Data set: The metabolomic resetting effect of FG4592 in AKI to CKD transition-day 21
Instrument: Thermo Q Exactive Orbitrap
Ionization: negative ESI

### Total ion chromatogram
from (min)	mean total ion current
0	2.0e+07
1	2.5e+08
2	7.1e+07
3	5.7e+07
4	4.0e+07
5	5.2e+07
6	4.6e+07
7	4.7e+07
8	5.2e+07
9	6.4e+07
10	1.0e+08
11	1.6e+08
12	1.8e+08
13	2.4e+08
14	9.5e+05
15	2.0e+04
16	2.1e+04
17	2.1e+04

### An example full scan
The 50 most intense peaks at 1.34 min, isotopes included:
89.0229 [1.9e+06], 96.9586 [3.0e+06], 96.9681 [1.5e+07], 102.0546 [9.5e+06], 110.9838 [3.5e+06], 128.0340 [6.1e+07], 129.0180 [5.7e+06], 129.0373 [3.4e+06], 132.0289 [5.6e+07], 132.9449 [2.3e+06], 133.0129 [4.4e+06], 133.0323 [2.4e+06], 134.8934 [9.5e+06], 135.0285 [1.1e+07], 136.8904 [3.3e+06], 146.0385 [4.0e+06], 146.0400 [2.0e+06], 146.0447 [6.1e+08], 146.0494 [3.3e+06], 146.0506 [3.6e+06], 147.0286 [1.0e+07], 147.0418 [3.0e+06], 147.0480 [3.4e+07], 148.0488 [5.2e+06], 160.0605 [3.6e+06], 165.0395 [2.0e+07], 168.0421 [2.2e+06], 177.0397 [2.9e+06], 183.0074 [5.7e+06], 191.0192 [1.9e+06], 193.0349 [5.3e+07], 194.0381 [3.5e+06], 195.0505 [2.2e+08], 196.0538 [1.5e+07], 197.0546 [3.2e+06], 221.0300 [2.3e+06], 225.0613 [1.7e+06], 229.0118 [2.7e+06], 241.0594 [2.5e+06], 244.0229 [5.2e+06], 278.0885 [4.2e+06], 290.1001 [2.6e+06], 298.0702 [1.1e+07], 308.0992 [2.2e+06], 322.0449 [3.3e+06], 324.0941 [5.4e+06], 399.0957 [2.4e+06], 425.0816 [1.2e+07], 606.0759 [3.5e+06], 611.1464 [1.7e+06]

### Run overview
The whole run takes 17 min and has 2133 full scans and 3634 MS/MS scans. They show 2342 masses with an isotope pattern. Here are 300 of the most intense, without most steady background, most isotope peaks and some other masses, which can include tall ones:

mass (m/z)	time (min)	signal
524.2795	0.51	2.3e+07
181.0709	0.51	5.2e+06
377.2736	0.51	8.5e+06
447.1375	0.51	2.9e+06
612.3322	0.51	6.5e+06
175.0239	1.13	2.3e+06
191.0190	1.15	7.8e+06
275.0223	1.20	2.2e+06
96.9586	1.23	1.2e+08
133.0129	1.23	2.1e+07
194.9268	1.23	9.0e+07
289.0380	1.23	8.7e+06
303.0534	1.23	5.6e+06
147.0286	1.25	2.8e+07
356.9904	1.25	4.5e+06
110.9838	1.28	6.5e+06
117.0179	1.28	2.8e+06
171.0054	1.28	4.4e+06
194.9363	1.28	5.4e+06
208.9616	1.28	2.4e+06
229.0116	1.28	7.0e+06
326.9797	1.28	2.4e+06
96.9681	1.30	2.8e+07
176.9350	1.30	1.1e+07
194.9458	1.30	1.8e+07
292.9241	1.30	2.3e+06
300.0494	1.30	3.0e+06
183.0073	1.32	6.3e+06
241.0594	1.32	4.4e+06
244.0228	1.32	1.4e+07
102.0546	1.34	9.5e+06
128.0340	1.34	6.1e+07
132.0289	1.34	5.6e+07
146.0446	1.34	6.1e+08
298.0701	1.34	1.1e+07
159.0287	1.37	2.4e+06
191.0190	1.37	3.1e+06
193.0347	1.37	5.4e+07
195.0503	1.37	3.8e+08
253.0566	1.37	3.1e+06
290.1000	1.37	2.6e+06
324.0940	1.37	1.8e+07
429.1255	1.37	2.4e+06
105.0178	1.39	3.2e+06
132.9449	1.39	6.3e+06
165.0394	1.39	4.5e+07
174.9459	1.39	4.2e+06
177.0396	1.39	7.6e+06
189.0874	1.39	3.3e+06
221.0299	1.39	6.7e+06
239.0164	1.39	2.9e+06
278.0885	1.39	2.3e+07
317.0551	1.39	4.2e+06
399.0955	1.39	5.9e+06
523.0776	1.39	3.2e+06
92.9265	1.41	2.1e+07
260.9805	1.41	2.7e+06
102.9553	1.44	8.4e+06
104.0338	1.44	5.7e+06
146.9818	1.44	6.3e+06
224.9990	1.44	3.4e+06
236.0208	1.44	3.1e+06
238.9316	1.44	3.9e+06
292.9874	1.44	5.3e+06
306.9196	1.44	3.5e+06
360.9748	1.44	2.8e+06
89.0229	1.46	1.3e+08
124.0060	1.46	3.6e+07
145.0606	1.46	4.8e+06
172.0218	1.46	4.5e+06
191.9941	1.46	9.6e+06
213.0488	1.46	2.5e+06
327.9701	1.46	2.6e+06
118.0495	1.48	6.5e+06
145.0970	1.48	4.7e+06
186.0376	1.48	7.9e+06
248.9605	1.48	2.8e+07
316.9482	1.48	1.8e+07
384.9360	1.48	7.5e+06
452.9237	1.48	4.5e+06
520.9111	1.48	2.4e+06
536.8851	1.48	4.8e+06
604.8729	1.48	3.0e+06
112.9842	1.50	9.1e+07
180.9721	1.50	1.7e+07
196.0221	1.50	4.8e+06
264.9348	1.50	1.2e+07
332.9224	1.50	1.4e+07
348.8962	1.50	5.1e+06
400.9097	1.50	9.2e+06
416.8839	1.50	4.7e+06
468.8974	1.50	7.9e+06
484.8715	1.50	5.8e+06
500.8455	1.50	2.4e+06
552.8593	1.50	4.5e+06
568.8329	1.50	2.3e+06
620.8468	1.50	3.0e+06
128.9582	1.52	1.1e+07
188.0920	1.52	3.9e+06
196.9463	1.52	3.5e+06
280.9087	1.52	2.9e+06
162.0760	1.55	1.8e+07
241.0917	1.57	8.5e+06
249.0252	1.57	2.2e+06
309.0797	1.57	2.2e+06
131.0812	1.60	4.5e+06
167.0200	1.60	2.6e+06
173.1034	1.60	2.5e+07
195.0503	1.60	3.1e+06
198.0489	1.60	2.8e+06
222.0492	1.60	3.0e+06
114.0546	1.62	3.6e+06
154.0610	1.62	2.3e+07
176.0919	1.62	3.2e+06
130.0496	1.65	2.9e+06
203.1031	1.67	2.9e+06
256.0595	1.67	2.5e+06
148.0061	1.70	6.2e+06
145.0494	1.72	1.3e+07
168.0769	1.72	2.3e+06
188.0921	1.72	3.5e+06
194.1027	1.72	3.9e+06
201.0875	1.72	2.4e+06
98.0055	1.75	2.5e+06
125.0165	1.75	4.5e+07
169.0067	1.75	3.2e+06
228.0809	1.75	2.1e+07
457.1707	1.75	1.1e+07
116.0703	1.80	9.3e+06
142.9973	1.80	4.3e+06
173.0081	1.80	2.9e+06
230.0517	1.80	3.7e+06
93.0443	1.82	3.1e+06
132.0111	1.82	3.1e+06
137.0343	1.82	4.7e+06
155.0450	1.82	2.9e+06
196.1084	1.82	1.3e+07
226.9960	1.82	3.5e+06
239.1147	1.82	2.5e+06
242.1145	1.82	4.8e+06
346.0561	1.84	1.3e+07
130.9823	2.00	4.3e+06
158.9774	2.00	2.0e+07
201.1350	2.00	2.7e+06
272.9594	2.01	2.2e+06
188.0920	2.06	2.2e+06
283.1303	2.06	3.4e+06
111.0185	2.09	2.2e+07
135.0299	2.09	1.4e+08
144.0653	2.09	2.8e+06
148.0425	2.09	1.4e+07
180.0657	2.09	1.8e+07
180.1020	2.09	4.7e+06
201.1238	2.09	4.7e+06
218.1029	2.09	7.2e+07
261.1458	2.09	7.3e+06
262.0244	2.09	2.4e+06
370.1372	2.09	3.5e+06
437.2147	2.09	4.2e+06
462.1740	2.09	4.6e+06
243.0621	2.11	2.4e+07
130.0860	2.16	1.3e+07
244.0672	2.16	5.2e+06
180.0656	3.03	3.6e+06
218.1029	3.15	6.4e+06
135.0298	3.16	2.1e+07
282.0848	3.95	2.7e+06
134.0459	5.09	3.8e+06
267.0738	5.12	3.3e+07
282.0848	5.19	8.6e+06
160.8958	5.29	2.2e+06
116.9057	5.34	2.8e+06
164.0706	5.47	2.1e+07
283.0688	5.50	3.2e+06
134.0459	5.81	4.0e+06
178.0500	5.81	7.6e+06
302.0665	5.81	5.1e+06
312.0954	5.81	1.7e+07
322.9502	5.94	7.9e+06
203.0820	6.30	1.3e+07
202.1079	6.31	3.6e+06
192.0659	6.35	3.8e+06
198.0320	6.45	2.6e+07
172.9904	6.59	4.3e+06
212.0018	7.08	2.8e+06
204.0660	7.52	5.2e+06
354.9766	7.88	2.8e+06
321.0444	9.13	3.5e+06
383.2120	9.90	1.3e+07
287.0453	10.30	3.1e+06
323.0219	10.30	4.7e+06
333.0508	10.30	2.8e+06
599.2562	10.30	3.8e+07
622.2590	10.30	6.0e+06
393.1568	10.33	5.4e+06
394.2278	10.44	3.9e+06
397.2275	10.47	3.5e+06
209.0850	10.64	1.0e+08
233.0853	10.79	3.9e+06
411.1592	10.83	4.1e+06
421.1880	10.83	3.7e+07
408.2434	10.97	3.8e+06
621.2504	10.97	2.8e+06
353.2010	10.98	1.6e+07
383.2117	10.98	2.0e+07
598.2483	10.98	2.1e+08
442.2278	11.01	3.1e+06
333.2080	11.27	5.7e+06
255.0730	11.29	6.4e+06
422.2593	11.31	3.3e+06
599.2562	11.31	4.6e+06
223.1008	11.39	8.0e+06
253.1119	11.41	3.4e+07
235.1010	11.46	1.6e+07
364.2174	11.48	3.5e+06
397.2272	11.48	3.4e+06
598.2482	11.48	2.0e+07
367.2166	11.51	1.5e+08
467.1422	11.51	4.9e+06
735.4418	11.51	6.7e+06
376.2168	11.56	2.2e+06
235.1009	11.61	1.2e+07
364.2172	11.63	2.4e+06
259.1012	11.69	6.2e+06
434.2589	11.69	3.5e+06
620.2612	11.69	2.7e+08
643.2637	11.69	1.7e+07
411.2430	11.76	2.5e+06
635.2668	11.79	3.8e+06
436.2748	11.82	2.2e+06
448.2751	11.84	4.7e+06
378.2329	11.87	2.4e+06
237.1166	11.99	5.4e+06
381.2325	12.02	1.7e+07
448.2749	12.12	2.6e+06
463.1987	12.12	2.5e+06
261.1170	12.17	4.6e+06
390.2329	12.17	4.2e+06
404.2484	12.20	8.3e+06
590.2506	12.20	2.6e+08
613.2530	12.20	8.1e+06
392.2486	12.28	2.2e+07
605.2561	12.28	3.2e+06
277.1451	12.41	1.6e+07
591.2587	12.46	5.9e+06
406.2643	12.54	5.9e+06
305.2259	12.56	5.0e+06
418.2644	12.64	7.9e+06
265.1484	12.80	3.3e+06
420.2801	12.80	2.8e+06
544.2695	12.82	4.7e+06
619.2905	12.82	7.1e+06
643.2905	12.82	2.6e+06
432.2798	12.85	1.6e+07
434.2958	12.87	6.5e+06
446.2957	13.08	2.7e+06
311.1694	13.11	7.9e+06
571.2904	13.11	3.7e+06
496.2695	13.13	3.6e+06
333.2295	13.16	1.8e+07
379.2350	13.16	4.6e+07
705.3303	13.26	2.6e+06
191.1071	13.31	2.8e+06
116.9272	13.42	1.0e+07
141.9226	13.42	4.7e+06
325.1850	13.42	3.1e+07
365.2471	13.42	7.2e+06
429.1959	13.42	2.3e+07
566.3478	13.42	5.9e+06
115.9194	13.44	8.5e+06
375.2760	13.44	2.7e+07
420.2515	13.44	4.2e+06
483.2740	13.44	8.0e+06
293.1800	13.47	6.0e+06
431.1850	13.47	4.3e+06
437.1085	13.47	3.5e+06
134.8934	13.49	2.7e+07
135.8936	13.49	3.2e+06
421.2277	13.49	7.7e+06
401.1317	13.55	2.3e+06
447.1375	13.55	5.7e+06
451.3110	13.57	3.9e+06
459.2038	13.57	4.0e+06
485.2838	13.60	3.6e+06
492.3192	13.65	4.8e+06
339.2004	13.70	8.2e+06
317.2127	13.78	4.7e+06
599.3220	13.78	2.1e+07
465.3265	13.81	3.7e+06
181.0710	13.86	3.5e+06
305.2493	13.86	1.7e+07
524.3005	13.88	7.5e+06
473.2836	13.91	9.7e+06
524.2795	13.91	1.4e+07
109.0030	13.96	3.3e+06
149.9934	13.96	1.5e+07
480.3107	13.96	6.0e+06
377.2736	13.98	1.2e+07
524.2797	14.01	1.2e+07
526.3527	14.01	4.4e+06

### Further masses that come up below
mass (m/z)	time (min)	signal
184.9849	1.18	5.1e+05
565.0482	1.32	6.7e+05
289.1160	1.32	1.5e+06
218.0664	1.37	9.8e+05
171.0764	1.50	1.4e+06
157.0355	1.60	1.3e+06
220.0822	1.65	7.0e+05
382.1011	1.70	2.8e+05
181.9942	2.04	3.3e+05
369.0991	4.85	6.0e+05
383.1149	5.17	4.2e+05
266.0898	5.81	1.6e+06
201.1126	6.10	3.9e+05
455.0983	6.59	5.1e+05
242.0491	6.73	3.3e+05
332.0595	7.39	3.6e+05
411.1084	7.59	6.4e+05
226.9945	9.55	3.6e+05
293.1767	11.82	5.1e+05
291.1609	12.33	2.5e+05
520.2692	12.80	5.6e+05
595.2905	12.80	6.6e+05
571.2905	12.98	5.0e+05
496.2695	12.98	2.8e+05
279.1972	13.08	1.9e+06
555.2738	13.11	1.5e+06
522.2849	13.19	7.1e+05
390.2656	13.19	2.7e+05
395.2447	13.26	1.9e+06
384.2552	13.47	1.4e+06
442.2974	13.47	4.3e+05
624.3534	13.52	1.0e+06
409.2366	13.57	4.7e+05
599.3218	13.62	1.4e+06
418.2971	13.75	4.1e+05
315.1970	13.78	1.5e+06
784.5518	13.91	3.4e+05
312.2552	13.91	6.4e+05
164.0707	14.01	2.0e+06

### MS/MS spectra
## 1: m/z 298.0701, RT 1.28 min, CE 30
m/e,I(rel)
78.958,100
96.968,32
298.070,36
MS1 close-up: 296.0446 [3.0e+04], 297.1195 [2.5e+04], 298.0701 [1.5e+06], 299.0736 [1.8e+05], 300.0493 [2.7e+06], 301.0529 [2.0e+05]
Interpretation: Likely Phosphopantothenic acid, CC(C)(COP(=O)(O)O)C(O)C(=O)NCCC(=O)O (C9H18NO8P, [M-H]-).
Ranked candidates for C9H18NO8P [M-H]-:
0.74 Phosphopantothenic acid, CC(C)(COP(=O)(O)O)C(O)C(=O)NCCC(=O)O
0.03 CC(NC(=O)C(O)C(C)(C)COP(=O)(O)O)C(=O)O
0.23 other
Peaks:
78.958 O3P- metaphosphate
96.968 H2O4P- dihydrogen phosphate
298.070 precursor

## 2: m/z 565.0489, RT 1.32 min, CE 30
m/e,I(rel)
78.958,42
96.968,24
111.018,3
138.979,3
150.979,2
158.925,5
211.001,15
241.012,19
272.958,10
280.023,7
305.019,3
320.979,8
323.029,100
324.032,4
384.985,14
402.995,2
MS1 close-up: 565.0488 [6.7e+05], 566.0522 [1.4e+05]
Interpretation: Neutral formula C15H24N2O17P2 ([M-H]-); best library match Uridine diphosphate glucose, SMILES C(OP(=O)(O)OP(=O)(O)OC1OC(CO)C(O)C(O)C1O)C1OC(n2ccc(=O)[nH]c2=O)C(O)C1O. Stereochemistry is not determined.
Peaks:
78.958 O3P-
96.968 H2O4P-
111.018 C4H3N2O2-
150.979 C3H4O5P-

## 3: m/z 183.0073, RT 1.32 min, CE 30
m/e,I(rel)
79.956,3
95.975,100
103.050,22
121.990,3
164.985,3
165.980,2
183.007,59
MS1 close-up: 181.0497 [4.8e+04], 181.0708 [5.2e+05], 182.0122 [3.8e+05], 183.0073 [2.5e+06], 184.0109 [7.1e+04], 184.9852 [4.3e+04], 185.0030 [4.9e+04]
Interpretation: Tentatively 2-amino-3-(sulfoamino)propanoic acid, NC(CNS(=O)(=O)O)C(=O)O (C3H8N2O5S, [M-H]-). Class: Carboxylic acids and derivatives.
Ranked candidates for C3H8N2O5S [M-H]-:
0.61 2-amino-3-(sulfoamino)propanoic acid, NC(CNS(=O)(=O)O)C(=O)O
0.39 other
Peaks:
103.050 C3H7N2O2- (SO3 lost)
183.007 precursor

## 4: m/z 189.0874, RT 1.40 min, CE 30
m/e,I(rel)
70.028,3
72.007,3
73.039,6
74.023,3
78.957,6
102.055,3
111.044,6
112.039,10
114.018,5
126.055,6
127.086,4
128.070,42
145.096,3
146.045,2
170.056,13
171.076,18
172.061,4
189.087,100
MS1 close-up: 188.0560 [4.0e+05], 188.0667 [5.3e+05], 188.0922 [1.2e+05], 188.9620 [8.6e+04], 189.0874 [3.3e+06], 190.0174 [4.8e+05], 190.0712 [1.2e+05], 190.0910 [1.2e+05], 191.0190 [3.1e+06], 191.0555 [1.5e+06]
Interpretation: Likely 2,6-diaminopimelic acid, NC(CCCC(N)C(=O)O)C(=O)O (C7H14N2O4, [M-H]-).
Ranked candidates for C7H14N2O4 [M-H]-:
0.79 2,6-diaminopimelic acid, NC(CCCC(N)C(=O)O)C(=O)O
0.09 2,5-diaminoheptanedioic acid, NC(CCC(N)C(=O)O)CC(=O)O
0.12 other
Peaks:
70.028 C3H4NO-
72.007 C2H2NO2-
73.039 C2H5N2O-
74.023 C2H4NO2- glycinate
102.055 C4H8NO2- from *CCC(N)C(=O)O
111.044 C6H7O2- (CH6N2O2 lost)
112.039 C5H6NO2- (C2H7NO2 lost)
114.018 C4H4NO3- (C3H9NO lost)
126.055 C6H8NO2- (CH5NO2 lost)
127.086 C6H11N2O- (CH2O3 lost)
128.070 C6H10NO2- (CH3NO2 lost)
145.096 C6H13N2O2- (CO2 lost)
146.045 C5H8NO4- (C2H5N lost)
171.076 C7H11N2O3- (H2O lost)
172.061 C7H10NO4- (NH3 lost)
189.087 precursor

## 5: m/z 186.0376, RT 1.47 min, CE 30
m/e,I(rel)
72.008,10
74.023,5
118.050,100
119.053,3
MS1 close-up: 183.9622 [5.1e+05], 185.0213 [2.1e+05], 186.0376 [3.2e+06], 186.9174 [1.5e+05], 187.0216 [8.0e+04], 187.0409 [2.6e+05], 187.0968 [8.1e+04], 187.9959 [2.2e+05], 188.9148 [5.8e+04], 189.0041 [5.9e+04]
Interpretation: Tentatively threonine, CC(O)C(N)C(=O)O (C4H9NO3, [M-H+HCOONa]-). This ion alone may not settle the call.
Peaks:
72.008 C2H2NO2-
74.023 C2H4NO2-
118.050 C4H8NO3- (CHNaO2 lost)

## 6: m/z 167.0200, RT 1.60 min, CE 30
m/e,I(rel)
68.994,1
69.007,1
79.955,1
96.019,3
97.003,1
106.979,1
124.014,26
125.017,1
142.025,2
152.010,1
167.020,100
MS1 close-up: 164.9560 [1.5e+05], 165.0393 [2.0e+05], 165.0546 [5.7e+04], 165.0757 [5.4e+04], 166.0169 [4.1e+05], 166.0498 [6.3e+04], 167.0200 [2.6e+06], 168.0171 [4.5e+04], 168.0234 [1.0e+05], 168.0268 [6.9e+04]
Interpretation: C5H4N4O3, seen as [M-H]-. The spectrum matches Uric acid, O=c1[nH]c(=O)c2[nH]c(=O)[nH]c2[nH]1 (MSI level 2).
Peaks:
69.007 C2HN2O- (C3H2N2O2 lost)
96.019 C3H2N3O- (C2HNO2 lost)
97.003 C3HN2O2- (C2H2N2O lost)
124.014 C4H2N3O2- (HNCO lost)
167.020 precursor

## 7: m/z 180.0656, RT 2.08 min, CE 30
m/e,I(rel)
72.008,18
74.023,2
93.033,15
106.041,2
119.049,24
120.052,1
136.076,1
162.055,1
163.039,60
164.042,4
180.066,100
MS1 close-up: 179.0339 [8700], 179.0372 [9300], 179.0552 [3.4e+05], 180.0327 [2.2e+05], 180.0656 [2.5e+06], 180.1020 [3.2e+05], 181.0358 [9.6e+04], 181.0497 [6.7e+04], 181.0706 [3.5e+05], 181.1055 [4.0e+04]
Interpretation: Tyrosine, C9H11NO3, [M-H]-, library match (level 2). SMILES NC(Cc1ccc(O)cc1)C(=O)O A positional isomer or stereoisomer could give the same spectrum.
Peaks:
72.008 C2H2NO2-
74.023 C2H4NO2- glycinate
93.033 C6H5O- from *c1ccc(O)cc1
119.049 C8H7O- (CH3NO2 lost)
136.076 C8H10NO- (CO2 lost)
162.055 C9H8NO2- (H2O lost)
163.039 C9H7O3- (NH3 lost)
180.066 precursor

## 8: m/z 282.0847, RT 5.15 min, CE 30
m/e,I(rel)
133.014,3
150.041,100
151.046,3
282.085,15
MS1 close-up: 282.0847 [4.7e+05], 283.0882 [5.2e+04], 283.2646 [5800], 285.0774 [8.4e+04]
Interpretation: Likely Guanosine, Nc1nc2c(ncn2C2OC(CO)C(O)C2O)c(=O)[nH]1 or a close isomer (C10H13N5O5, [M-H]-).
Ranked candidates for C10H13N5O5 [M-H]-:
0.33 Guanosine, Nc1nc2c(ncn2C2OC(CO)C(O)C2O)c(=O)[nH]1
0.06 Crotonoside, Nc1nc(O)nc2c1ncn2C1OC(CO)C(O)C1O
0.61 other
Peaks:
150.041 C5H4N5O-
282.085 precursor

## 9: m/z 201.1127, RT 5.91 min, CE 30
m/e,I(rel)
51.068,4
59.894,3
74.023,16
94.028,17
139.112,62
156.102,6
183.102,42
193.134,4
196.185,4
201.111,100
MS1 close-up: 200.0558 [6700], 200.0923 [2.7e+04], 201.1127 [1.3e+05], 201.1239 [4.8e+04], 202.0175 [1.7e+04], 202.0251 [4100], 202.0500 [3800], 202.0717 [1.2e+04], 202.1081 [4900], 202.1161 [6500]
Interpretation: Tentatively Sebacic acid, O=C(O)CCCCCCCCC(=O)O (C10H18O4, [M-H]-).
Ranked candidates for C10H18O4 [M-H]-:
0.51 Sebacic acid, O=C(O)CCCCCCCCC(=O)O
0.05 4,5-dimethyloctanedioic acid, CC(CCC(=O)O)C(C)CCC(=O)O
0.44 other
Peaks:
139.112 C9H15O- (CH2O3 lost)
183.102 C10H15O3- (H2O lost)
201.111 precursor

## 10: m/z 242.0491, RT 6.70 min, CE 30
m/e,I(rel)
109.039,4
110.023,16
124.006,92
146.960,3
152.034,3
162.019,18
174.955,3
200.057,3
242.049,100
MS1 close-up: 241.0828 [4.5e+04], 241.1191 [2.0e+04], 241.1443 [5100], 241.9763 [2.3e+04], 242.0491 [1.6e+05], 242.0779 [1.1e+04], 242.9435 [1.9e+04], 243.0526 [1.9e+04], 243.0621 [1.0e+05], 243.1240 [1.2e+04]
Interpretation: Likely phenylacetyltaurine, O=C(Cc1ccccc1)NCCS(=O)(=O)O (C10H13NO4S, [M-H]-).
Ranked candidates for C10H13NO4S [M-H]-:
0.74 phenylacetyltaurine, O=C(Cc1ccccc1)NCCS(=O)(=O)O
0.26 other
Peaks:
110.023 C5H4NO2-
124.006 C2H6NO3S- taurine
242.049 precursor

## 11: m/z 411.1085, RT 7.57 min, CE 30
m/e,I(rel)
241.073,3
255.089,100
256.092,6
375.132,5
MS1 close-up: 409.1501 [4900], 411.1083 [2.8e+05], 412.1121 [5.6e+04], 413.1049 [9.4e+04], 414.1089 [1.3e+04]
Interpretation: Likely Riboflavin, Cc1cc2nc3c(=O)[nH]c(=O)nc-3n(CC(O)C(O)C(O)CO)c2cc1C (C17H20N4O6, [M+Cl]-).
Ranked candidates for C17H20N4O6 [M+Cl]-:
0.75 Riboflavin, Cc1cc2nc3c(=O)[nH]c(=O)nc-3n(CC(O)C(O)C(O)CO)c2cc1C
0.07 Cc1cc2nc(-c3nnco3)c(=O)n(CC(O)C(O)C(O)CO)c2cc1C
0.05 Cc1cc(CC(O)C(O)C(O)CO)c2nc3[nH]c(=O)[nH]c(=O)c3nc2c1C
0.05 Cc1cc2nc3[nH]c(=O)n(CC(O)C(O)C(O)CO)c(=O)c3nc2cc1C
0.04 Cc1cccc2c1nc1c(=O)n(C)c(=O)nc-1n2CC(O)C(O)C(O)CO
0.04 other
Peaks:
255.089 C12H16ClN2O2-

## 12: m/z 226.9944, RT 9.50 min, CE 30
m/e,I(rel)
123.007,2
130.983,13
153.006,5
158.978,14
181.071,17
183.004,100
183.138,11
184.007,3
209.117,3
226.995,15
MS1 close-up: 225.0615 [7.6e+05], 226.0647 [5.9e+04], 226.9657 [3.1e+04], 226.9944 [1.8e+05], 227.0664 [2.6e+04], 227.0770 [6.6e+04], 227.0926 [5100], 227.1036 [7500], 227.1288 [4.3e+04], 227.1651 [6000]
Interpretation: Tentatively 3,5-Dinitrosalicylic acid, O=C(O)c1cc([N+](=O)[O-])cc([N+](=O)[O-])c1O (C7H4N2O7, [M-H]-). The spectrum may be mixed.
Ranked candidates for C7H4N2O7 [M-H]-:
0.52 3,5-Dinitrosalicylic acid, O=C(O)c1cc([N+](=O)[O-])cc([N+](=O)[O-])c1O
0.07 4-hydroxy-2,6-dinitrobenzoic acid, O=C(O)c1c([N+](=O)[O-])cc(O)cc1[N+](=O)[O-]
0.05 4-hydroxy-3,5-dinitrobenzoic acid, O=C(O)c1cc([N+](=O)[O-])c(O)c([N+](=O)[O-])c1
0.05 2-hydroxy-4,5-dinitrobenzoic acid, O=C(O)c1cc([N+](=O)[O-])c([N+](=O)[O-])cc1O
0.04 6-hydroxy-2,3-dinitrobenzoic acid, O=C(O)c1c(O)ccc([N+](=O)[O-])c1[N+](=O)[O-]
0.27 other

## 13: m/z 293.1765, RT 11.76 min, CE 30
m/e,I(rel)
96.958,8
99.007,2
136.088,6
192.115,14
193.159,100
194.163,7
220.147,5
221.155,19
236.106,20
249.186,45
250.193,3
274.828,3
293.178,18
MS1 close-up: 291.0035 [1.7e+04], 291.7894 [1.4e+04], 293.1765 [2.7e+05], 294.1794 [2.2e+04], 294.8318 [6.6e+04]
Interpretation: Likely CC(C)(C)C1=CC(O)(CCC(=O)O)C=C(C(C)(C)C)C1=O (C17H26O4, [M-H]-). This scan alone may not settle the call.
Ranked candidates for C17H26O4 [M-H]-:
0.83 CC(C)(C)C1=CC(O)(CCC(=O)O)C=C(C(C)(C)C)C1=O
0.17 other
Peaks:
193.159 C13H21O-

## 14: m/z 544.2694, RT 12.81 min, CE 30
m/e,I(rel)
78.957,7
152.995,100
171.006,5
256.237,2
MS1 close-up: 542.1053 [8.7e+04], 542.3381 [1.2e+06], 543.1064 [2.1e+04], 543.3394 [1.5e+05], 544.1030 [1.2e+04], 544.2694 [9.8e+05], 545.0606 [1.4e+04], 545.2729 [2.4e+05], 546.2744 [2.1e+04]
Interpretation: [M-H]- of LPS 20:4, C26H44NO9P.
Peaks:
78.957 O3P-
152.995 C3H6O5P-
171.006 C3H8O6P-

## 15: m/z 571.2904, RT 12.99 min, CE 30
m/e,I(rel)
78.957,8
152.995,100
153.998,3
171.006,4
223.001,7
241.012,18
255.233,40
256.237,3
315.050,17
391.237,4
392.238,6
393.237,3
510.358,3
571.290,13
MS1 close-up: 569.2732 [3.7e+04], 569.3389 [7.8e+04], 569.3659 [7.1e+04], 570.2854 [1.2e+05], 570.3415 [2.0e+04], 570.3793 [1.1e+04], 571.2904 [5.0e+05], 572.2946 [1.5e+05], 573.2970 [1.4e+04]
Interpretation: Probably LPI 16:0, C25H49O12P, as [M-H]-.
Peaks:
78.957 O3P-
152.995 C3H6O5P-
391.237 C23H36O3P-
571.290 precursor

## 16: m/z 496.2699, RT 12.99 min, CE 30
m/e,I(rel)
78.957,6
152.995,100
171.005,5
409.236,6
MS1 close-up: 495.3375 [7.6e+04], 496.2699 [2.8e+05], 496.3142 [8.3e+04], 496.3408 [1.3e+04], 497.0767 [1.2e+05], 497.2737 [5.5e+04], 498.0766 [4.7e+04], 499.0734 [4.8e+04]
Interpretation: Probably LPS 16:0, C22H44NO9P, as [M-H]-.
Peaks:
78.957 O3P-
152.995 C3H6O5P-
171.005 C3H8O6P-

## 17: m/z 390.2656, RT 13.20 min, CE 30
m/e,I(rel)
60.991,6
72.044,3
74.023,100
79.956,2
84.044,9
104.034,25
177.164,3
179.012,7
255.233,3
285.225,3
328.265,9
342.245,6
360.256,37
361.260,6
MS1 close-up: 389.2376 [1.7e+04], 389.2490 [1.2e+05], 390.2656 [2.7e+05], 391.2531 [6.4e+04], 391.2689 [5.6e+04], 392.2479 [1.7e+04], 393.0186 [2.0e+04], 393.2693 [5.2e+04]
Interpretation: A weak lead: FA 20:4 amide of serine, C23H37NO4, [M-H]-.
Peaks:
60.991 CHO3-
74.023 C2H4NO2-
84.044 C4H6NO-
104.034 C3H6NO3-

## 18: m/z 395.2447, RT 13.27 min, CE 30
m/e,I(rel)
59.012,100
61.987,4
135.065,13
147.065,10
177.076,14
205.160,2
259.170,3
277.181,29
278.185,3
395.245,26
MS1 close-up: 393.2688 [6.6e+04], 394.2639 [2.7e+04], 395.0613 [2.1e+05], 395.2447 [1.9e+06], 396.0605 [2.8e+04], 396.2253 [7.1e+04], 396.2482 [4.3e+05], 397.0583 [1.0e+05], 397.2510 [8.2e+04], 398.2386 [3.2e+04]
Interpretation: Likely CC(C)(C)c1cc(CCC(=O)OCC(CO)(CO)CO)cc(C(C)(C)C)c1O (C22H36O6, [M-H]-).
Ranked candidates for C22H36O6 [M-H]-:
0.73 CC(C)(C)c1cc(CCC(=O)OCC(CO)(CO)CO)cc(C(C)(C)C)c1O
0.03 CCCCc1cc(CCC(=O)OCC(CO)(CO)CO)cc(CCCC)c1O
0.24 other
Peaks:
59.012 C2H3O2- acetate or sugar cross-ring ion
135.065 C5H11O4- from *OCC(CO)(CO)CO
147.065 C6H11O4-
177.076 C7H13O5- from *CC(=O)OCC(CO)(CO)CO
395.245 precursor

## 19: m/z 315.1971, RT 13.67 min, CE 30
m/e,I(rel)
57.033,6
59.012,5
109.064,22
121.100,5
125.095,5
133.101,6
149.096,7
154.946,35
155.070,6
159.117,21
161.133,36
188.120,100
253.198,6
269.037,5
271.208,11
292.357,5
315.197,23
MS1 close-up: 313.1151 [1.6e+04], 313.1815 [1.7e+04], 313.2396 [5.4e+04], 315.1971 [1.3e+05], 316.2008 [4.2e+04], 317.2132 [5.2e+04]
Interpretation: Tentatively 15-deoxy-PGJ2, CCCCCC=CC=C1C(=O)C=CC1CC=CCCCC(=O)O (C20H28O3, [M-H]-).
Ranked candidates for C20H28O3 [M-H]-:
0.67 15-deoxy-PGJ2, CCCCCC=CC=C1C(=O)C=CC1CC=CCCCC(=O)O
0.33 other
Peaks:
57.033 C3H5O-
59.012 C2H3O2-
109.064 C7H9O-
121.100 C9H13-
125.095 C8H13O-
133.101 C10H13-
149.096 C10H13O-
155.070 C8H11O3-
159.117 C12H15-
161.133 C12H17-
315.197 precursor

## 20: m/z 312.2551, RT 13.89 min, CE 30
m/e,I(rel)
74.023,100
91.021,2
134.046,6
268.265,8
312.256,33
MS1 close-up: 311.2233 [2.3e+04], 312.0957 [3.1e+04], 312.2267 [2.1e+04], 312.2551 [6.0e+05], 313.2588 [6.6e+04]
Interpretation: Likely N-palmitoylglycine, CCCCCCCCCCCCCCCC(=O)NCC(=O)O or a close isomer (C18H35NO3, [M-H]-). This scan alone may not settle the call.
Peaks:
74.023 C2H4NO2-

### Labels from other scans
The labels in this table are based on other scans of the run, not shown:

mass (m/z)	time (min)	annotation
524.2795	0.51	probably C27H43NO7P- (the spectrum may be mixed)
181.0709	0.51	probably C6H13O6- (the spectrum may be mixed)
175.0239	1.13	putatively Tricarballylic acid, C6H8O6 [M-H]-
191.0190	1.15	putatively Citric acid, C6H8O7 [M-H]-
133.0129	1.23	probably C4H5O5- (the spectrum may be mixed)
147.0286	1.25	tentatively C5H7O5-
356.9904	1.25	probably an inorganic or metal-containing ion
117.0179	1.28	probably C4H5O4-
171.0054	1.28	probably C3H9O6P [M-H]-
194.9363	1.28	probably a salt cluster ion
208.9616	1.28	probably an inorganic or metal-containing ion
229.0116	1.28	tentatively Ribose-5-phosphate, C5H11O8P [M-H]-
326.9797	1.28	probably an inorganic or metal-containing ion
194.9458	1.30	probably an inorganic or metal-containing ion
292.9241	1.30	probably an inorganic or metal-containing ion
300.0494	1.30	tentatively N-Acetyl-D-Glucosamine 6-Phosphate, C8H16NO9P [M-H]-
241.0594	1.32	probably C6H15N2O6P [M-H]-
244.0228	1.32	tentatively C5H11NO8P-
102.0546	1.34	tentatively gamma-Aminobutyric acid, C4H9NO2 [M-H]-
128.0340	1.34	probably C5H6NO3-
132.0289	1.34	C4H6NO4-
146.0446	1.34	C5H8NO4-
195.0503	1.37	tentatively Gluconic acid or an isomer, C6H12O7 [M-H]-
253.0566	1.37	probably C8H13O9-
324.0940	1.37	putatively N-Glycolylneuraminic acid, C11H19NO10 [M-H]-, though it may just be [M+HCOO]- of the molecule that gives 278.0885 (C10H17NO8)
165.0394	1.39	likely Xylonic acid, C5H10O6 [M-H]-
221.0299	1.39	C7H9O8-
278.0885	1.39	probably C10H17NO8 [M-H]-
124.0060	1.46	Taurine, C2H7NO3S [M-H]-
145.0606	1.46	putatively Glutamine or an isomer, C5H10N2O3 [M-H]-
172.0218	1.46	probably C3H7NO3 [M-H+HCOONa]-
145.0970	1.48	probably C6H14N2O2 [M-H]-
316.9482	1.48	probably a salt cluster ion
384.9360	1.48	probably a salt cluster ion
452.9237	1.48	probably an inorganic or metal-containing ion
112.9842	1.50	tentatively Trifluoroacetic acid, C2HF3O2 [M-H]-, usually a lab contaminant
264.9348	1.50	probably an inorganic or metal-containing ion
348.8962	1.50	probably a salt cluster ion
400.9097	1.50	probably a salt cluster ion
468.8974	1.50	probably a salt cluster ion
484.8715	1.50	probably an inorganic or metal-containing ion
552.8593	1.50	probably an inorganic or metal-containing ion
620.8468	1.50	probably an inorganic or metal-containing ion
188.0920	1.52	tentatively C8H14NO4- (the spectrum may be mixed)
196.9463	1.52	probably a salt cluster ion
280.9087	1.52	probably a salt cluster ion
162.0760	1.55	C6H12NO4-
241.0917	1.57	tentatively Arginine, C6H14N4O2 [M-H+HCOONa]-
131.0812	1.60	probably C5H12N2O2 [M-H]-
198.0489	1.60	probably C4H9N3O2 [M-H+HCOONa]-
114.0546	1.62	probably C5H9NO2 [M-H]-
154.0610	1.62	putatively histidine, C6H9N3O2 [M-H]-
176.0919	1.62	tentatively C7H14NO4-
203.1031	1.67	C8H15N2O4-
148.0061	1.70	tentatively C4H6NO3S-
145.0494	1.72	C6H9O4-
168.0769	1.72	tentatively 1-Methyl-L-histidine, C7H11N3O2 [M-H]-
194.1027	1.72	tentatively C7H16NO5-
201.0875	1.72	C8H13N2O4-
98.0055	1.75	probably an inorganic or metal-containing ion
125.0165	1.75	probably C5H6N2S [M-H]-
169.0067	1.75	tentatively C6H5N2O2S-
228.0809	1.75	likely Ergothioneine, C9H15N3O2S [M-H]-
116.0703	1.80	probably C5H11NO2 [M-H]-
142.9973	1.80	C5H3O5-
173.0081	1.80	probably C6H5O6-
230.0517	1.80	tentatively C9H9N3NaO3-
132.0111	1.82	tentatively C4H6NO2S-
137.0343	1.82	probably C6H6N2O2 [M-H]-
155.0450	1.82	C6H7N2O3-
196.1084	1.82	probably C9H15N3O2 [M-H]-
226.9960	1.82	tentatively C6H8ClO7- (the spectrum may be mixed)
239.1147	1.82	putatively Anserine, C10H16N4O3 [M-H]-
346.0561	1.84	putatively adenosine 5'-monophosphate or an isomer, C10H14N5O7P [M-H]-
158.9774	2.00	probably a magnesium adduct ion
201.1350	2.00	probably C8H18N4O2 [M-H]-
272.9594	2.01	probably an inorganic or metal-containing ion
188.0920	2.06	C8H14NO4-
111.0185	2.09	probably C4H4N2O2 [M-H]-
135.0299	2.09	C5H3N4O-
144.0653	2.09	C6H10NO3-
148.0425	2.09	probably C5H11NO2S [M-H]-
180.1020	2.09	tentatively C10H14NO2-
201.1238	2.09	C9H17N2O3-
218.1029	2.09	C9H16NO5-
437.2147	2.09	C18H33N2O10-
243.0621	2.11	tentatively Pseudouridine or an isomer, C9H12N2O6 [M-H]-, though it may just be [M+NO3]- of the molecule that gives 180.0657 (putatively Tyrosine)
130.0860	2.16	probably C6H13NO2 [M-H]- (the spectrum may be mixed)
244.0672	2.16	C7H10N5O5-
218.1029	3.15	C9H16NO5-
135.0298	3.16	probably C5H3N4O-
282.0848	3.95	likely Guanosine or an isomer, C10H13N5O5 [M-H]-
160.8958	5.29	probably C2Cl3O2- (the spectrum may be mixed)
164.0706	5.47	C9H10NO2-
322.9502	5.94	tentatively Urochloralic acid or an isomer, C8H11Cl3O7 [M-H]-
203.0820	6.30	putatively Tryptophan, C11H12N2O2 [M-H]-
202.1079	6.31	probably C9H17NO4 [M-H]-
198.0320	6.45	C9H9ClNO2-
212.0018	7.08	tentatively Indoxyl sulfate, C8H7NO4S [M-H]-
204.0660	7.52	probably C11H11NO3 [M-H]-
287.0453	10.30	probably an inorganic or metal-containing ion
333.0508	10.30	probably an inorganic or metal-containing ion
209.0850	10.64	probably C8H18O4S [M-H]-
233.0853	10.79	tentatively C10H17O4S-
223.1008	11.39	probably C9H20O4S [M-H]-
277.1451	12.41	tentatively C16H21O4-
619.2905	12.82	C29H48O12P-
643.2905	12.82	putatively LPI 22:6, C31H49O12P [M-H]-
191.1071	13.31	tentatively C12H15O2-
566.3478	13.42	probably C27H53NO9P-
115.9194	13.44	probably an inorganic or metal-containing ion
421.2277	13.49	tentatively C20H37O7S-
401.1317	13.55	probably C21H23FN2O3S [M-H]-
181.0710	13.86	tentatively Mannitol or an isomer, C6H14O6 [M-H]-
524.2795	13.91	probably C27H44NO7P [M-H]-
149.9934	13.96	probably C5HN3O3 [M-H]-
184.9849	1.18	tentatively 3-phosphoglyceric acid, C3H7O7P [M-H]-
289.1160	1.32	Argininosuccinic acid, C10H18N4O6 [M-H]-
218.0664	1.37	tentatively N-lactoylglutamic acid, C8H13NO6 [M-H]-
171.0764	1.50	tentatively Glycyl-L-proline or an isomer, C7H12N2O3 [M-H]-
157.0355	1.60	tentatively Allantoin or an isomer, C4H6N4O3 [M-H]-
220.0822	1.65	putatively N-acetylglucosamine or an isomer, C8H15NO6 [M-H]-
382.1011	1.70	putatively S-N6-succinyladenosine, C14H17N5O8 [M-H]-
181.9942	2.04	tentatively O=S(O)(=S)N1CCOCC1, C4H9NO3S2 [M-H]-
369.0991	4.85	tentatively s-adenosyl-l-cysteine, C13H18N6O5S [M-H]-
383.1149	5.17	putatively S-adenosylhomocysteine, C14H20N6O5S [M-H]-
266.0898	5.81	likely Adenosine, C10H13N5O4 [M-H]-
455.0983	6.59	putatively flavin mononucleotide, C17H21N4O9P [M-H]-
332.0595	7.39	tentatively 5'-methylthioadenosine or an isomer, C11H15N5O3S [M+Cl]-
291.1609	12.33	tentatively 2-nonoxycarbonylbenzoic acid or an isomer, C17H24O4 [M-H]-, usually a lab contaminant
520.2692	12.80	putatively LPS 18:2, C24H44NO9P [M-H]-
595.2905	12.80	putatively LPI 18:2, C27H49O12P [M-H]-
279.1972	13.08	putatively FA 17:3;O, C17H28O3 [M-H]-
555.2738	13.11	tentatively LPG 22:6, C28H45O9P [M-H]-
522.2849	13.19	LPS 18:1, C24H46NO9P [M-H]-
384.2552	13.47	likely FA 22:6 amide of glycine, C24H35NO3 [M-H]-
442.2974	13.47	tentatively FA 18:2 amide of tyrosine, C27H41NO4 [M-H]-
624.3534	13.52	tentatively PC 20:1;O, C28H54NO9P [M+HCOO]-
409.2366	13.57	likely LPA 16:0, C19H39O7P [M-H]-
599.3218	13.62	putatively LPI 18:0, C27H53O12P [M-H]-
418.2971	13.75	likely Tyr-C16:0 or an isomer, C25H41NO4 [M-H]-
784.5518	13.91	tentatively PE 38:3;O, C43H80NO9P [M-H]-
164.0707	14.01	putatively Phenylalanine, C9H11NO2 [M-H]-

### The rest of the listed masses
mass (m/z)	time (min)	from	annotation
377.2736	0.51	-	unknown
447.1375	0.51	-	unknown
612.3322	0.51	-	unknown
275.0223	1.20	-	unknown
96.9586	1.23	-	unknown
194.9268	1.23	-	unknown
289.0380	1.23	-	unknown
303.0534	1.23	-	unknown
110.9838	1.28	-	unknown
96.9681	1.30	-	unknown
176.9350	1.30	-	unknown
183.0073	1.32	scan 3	tentatively 2-amino-3-(sulfoamino)propanoic acid, C3H8N2O5S [M-H]-
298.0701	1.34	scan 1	likely Phosphopantothenic acid, C9H18NO8P [M-H]-
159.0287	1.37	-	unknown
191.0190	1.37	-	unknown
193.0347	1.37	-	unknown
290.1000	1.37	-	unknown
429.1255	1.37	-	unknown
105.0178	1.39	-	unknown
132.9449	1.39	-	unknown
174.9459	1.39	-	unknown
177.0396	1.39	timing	probably [M-H-H2O]- of the molecule that gives 195.0503 (tentatively Gluconic acid or an isomer)
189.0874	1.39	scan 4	likely 2,6-diaminopimelic acid, C7H14N2O4 [M-H]-
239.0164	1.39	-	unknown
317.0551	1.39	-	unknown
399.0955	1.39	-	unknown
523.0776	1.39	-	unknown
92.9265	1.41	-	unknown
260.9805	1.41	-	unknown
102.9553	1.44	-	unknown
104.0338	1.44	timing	probably [M-H]- of the molecule that gives 172.0218 (C3H7NO3)
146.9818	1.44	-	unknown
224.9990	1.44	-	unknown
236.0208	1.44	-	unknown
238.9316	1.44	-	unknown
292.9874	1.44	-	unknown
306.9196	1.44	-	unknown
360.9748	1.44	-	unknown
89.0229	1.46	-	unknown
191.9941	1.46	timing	probably [M-H+HCOONa]- of the molecule that gives 124.0060 (Taurine)
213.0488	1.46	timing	probably [M-H+HCOONa]- of the molecule that gives 145.0606 (putatively Glutamine or an isomer)
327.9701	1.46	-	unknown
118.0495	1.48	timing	probably [M-H]- of the molecule that gives 186.0376 (tentatively threonine)
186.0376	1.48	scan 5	tentatively threonine, C4H9NO3 [M-H+HCOONa]-
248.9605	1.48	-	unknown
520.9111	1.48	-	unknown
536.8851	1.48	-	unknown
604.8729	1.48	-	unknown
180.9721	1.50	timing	probably [M-H+HCOONa]- of the molecule that gives 112.9842 (tentatively Trifluoroacetic acid), usually a lab contaminant
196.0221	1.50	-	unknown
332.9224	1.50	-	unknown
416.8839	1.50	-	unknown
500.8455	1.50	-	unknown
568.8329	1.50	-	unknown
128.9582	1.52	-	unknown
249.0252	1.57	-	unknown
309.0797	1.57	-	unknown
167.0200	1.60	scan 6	putatively Uric acid, C5H4N4O3 [M-H]-
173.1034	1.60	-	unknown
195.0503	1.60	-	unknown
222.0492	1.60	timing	probably [M-H+HCOONa]- of the molecule that gives 154.0610 (putatively histidine)
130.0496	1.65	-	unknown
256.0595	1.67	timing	probably [M+Cl]- of the molecule that gives 220.0822 (putatively N-acetylglucosamine or an isomer)
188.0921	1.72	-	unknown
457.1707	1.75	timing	probably [2M-H]- of the molecule that gives 228.0809 (likely Ergothioneine)
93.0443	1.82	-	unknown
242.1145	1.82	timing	probably [M+HCOO]- of the molecule that gives 196.1084 (C9H15N3O2)
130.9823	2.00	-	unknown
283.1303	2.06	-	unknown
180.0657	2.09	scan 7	putatively Tyrosine, C9H11NO3 [M-H]-
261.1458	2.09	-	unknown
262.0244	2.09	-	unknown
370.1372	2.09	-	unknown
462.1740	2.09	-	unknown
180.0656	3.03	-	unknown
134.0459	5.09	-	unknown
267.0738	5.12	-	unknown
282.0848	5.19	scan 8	likely Guanosine or an isomer, C10H13N5O5 [M-H]-
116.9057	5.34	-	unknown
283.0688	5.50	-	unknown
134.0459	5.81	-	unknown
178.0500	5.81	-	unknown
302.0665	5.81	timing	probably [M+Cl]- of the molecule that gives 266.0898 (likely Adenosine)
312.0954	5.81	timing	probably [M+HCOO]- of the molecule that gives 266.0898 (likely Adenosine)
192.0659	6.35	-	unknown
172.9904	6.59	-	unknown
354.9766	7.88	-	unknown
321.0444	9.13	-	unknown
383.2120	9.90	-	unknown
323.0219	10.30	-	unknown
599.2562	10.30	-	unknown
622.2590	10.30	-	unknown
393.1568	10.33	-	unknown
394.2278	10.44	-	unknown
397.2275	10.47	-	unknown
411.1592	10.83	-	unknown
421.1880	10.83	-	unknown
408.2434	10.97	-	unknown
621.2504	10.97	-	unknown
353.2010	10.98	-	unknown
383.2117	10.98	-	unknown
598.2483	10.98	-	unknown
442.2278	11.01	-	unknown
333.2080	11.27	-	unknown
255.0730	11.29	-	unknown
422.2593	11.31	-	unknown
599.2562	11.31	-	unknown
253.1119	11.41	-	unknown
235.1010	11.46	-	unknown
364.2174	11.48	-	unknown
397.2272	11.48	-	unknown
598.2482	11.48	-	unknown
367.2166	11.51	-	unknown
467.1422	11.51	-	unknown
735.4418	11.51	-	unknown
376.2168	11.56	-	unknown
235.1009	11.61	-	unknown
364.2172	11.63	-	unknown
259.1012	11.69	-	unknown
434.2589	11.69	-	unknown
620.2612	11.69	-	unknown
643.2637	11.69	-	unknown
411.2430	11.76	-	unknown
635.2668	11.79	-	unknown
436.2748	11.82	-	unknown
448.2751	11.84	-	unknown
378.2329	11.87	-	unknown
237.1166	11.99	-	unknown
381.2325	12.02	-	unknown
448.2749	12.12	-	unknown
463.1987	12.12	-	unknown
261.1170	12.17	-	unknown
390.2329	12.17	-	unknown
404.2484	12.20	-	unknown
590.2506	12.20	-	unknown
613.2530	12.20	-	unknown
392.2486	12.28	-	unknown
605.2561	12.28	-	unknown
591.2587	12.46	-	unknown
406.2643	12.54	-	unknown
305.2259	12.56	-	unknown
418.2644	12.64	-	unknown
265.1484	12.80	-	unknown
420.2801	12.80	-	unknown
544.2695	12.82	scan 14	LPS 20:4, C26H44NO9P [M-H]-
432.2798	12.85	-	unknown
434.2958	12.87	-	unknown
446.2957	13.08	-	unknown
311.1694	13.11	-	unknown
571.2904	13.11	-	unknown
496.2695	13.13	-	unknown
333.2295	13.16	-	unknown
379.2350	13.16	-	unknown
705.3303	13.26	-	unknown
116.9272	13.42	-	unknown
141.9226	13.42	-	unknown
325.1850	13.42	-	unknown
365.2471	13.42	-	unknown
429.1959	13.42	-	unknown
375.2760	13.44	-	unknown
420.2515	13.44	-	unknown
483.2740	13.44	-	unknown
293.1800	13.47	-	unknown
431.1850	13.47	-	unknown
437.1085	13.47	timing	probably [M+Cl]- of the molecule that gives 401.1317 (C21H23FN2O3S)
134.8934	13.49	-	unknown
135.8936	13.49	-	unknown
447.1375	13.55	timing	probably [M+HCOO]- of the molecule that gives 401.1317 (C21H23FN2O3S)
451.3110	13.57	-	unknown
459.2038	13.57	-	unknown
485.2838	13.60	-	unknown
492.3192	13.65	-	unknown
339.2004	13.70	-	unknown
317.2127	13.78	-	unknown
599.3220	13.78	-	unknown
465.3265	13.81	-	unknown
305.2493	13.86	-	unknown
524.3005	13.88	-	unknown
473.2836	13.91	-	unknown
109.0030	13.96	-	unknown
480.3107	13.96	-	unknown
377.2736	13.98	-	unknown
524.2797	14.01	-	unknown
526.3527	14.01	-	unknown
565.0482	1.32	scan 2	putatively Uridine diphosphate glucose or an isomer, C15H24N2O17P2 [M-H]-
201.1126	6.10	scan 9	tentatively Sebacic acid, C10H18O4 [M-H]-
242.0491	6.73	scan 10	likely phenylacetyltaurine, C10H13NO4S [M-H]-
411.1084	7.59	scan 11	likely Riboflavin, C17H20N4O6 [M+Cl]-
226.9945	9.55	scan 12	tentatively 3,5-Dinitrosalicylic acid, C7H4N2O7 [M-H]- (the spectrum may be mixed), usually a lab contaminant
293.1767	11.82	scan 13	likely CC(C)(C)C1=CC(O)(CCC(=O)O)C=C(C(C)(C)C)C1=O, C17H26O4 [M-H]-, usually a lab contaminant
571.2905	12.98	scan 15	likely LPI 16:0, C25H49O12P [M-H]-
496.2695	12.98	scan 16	likely LPS 16:0, C22H44NO9P [M-H]-
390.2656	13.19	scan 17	tentatively FA 20:4 amide of serine, C23H37NO4 [M-H]-
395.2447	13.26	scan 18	likely CC(C)(C)c1cc(CCC(=O)OCC(CO)(CO)CO)cc(C(C)(C)C)c1O, C22H36O6 [M-H]-, usually a lab contaminant
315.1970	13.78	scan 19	tentatively 15-deoxy-PGJ2, C20H28O3 [M-H]-
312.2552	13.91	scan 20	likely N-palmitoylglycine or an isomer, C18H35NO3 [M-H]-

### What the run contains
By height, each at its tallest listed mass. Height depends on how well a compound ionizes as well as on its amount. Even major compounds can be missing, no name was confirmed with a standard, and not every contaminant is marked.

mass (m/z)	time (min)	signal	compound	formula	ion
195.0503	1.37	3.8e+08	tentatively Gluconic acid or an isomer	C6H12O7	[M-H]-
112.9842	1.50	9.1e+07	tentatively Trifluoroacetic acid, usually a lab contaminant	C2HF3O2	[M-H]-
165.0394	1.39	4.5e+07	likely Xylonic acid	C5H10O6	[M-H]-
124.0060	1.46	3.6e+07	Taurine	C2H7NO3S	[M-H]-
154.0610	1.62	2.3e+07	putatively histidine	C6H9N3O2	[M-H]-
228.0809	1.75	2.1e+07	likely Ergothioneine	C9H15N3O2S	[M-H]-
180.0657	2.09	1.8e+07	putatively Tyrosine	C9H11NO3	[M-H]-
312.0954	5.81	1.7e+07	likely Adenosine	C10H13N5O4	probably [M+HCOO]-
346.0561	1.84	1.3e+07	putatively adenosine 5'-monophosphate or an isomer	C10H14N5O7P	[M-H]-
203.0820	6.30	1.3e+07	putatively Tryptophan	C11H12N2O2	[M-H]-
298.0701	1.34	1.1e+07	likely Phosphopantothenic acid	C9H18NO8P	[M-H]-
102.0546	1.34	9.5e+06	tentatively gamma-Aminobutyric acid	C4H9NO2	[M-H]-
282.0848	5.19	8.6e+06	likely Guanosine or an isomer	C10H13N5O5	[M-H]-
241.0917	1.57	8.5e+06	tentatively Arginine	C6H14N4O2	[M-H+HCOONa]-
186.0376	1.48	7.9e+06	tentatively threonine	C4H9NO3	[M-H+HCOONa]-
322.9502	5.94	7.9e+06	tentatively Urochloralic acid or an isomer	C8H11Cl3O7	[M-H]-
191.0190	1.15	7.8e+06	putatively Citric acid	C6H8O7	[M-H]-
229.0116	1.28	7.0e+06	tentatively Ribose-5-phosphate	C5H11O8P	[M-H]-
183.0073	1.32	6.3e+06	tentatively 2-amino-3-(sulfoamino)propanoic acid	C3H8N2O5S	[M-H]-
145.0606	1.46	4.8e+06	putatively Glutamine or an isomer	C5H10N2O3	[M-H]-
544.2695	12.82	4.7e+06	LPS 20:4	C26H44NO9P	[M-H]-
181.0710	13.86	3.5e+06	tentatively Mannitol or an isomer	C6H14O6	[M-H]-
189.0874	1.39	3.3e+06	likely 2,6-diaminopimelic acid	C7H14N2O4	[M-H]-
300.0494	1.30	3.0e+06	tentatively N-Acetyl-D-Glucosamine 6-Phosphate	C8H16NO9P	[M-H]-
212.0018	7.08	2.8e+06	tentatively Indoxyl sulfate	C8H7NO4S	[M-H]-
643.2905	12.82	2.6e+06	putatively LPI 22:6	C31H49O12P	[M-H]-
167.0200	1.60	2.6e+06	putatively Uric acid	C5H4N4O3	[M-H]-
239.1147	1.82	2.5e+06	putatively Anserine	C10H16N4O3	[M-H]-
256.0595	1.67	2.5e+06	putatively N-acetylglucosamine or an isomer	C8H15NO6	probably [M+Cl]-
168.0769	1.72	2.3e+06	tentatively 1-Methyl-L-histidine	C7H11N3O2	[M-H]-
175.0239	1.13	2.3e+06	putatively Tricarballylic acid	C6H8O6	[M-H]-
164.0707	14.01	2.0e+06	putatively Phenylalanine	C9H11NO2	[M-H]-
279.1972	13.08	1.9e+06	putatively FA 17:3;O	C17H28O3	[M-H]-
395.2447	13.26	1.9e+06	likely CC(C)(C)c1cc(CCC(=O)OCC(CO)(CO)CO)cc(C(C)(C)C)c1O, usually a lab contaminant	C22H36O6	[M-H]-
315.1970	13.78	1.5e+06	tentatively 15-deoxy-PGJ2	C20H28O3	[M-H]-
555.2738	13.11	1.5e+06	tentatively LPG 22:6	C28H45O9P	[M-H]-
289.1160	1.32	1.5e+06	Argininosuccinic acid	C10H18N4O6	[M-H]-
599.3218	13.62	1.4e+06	putatively LPI 18:0	C27H53O12P	[M-H]-
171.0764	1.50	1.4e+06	tentatively Glycyl-L-proline or an isomer	C7H12N2O3	[M-H]-
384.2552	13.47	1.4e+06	likely FA 22:6 amide of glycine	C24H35NO3	[M-H]-
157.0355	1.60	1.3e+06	tentatively Allantoin or an isomer	C4H6N4O3	[M-H]-
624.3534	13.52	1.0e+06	tentatively PC 20:1;O	C28H54NO9P	[M+HCOO]-
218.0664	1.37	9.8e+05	tentatively N-lactoylglutamic acid	C8H13NO6	[M-H]-
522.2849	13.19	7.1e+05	LPS 18:1	C24H46NO9P	[M-H]-
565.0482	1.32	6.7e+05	putatively Uridine diphosphate glucose or an isomer	C15H24N2O17P2	[M-H]-
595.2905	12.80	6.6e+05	putatively LPI 18:2	C27H49O12P	[M-H]-
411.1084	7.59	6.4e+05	likely Riboflavin	C17H20N4O6	[M+Cl]-
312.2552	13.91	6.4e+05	likely N-palmitoylglycine or an isomer	C18H35NO3	[M-H]-
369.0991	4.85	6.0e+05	tentatively s-adenosyl-l-cysteine	C13H18N6O5S	[M-H]-
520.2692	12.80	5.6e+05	putatively LPS 18:2	C24H44NO9P	[M-H]-
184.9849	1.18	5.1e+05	tentatively 3-phosphoglyceric acid	C3H7O7P	[M-H]-
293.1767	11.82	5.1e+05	likely CC(C)(C)C1=CC(O)(CCC(=O)O)C=C(C(C)(C)C)C1=O, usually a lab contaminant	C17H26O4	[M-H]-
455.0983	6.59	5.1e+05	putatively flavin mononucleotide	C17H21N4O9P	[M-H]-
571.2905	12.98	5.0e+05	likely LPI 16:0	C25H49O12P	[M-H]-
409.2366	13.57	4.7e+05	likely LPA 16:0	C19H39O7P	[M-H]-
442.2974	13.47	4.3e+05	tentatively FA 18:2 amide of tyrosine	C27H41NO4	[M-H]-
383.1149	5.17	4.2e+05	putatively S-adenosylhomocysteine	C14H20N6O5S	[M-H]-
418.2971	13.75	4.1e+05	likely Tyr-C16:0 or an isomer	C25H41NO4	[M-H]-
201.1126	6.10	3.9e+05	tentatively Sebacic acid	C10H18O4	[M-H]-
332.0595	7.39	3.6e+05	tentatively 5'-methylthioadenosine or an isomer	C11H15N5O3S	[M+Cl]-
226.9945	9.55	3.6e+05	tentatively 3,5-Dinitrosalicylic acid (the spectrum may be mixed), usually a lab contaminant	C7H4N2O7	[M-H]-
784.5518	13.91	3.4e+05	tentatively PE 38:3;O	C43H80NO9P	[M-H]-
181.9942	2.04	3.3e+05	tentatively O=S(O)(=S)N1CCOCC1	C4H9NO3S2	[M-H]-
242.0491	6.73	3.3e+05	likely phenylacetyltaurine	C10H13NO4S	[M-H]-
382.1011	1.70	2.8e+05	putatively S-N6-succinyladenosine	C14H17N5O8	[M-H]-
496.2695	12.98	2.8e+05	likely LPS 16:0	C22H44NO9P	[M-H]-
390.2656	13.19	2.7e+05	tentatively FA 20:4 amide of serine	C23H37NO4	[M-H]-
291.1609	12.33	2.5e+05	tentatively 2-nonoxycarbonylbenzoic acid or an isomer, usually a lab contaminant	C17H24O4	[M-H]-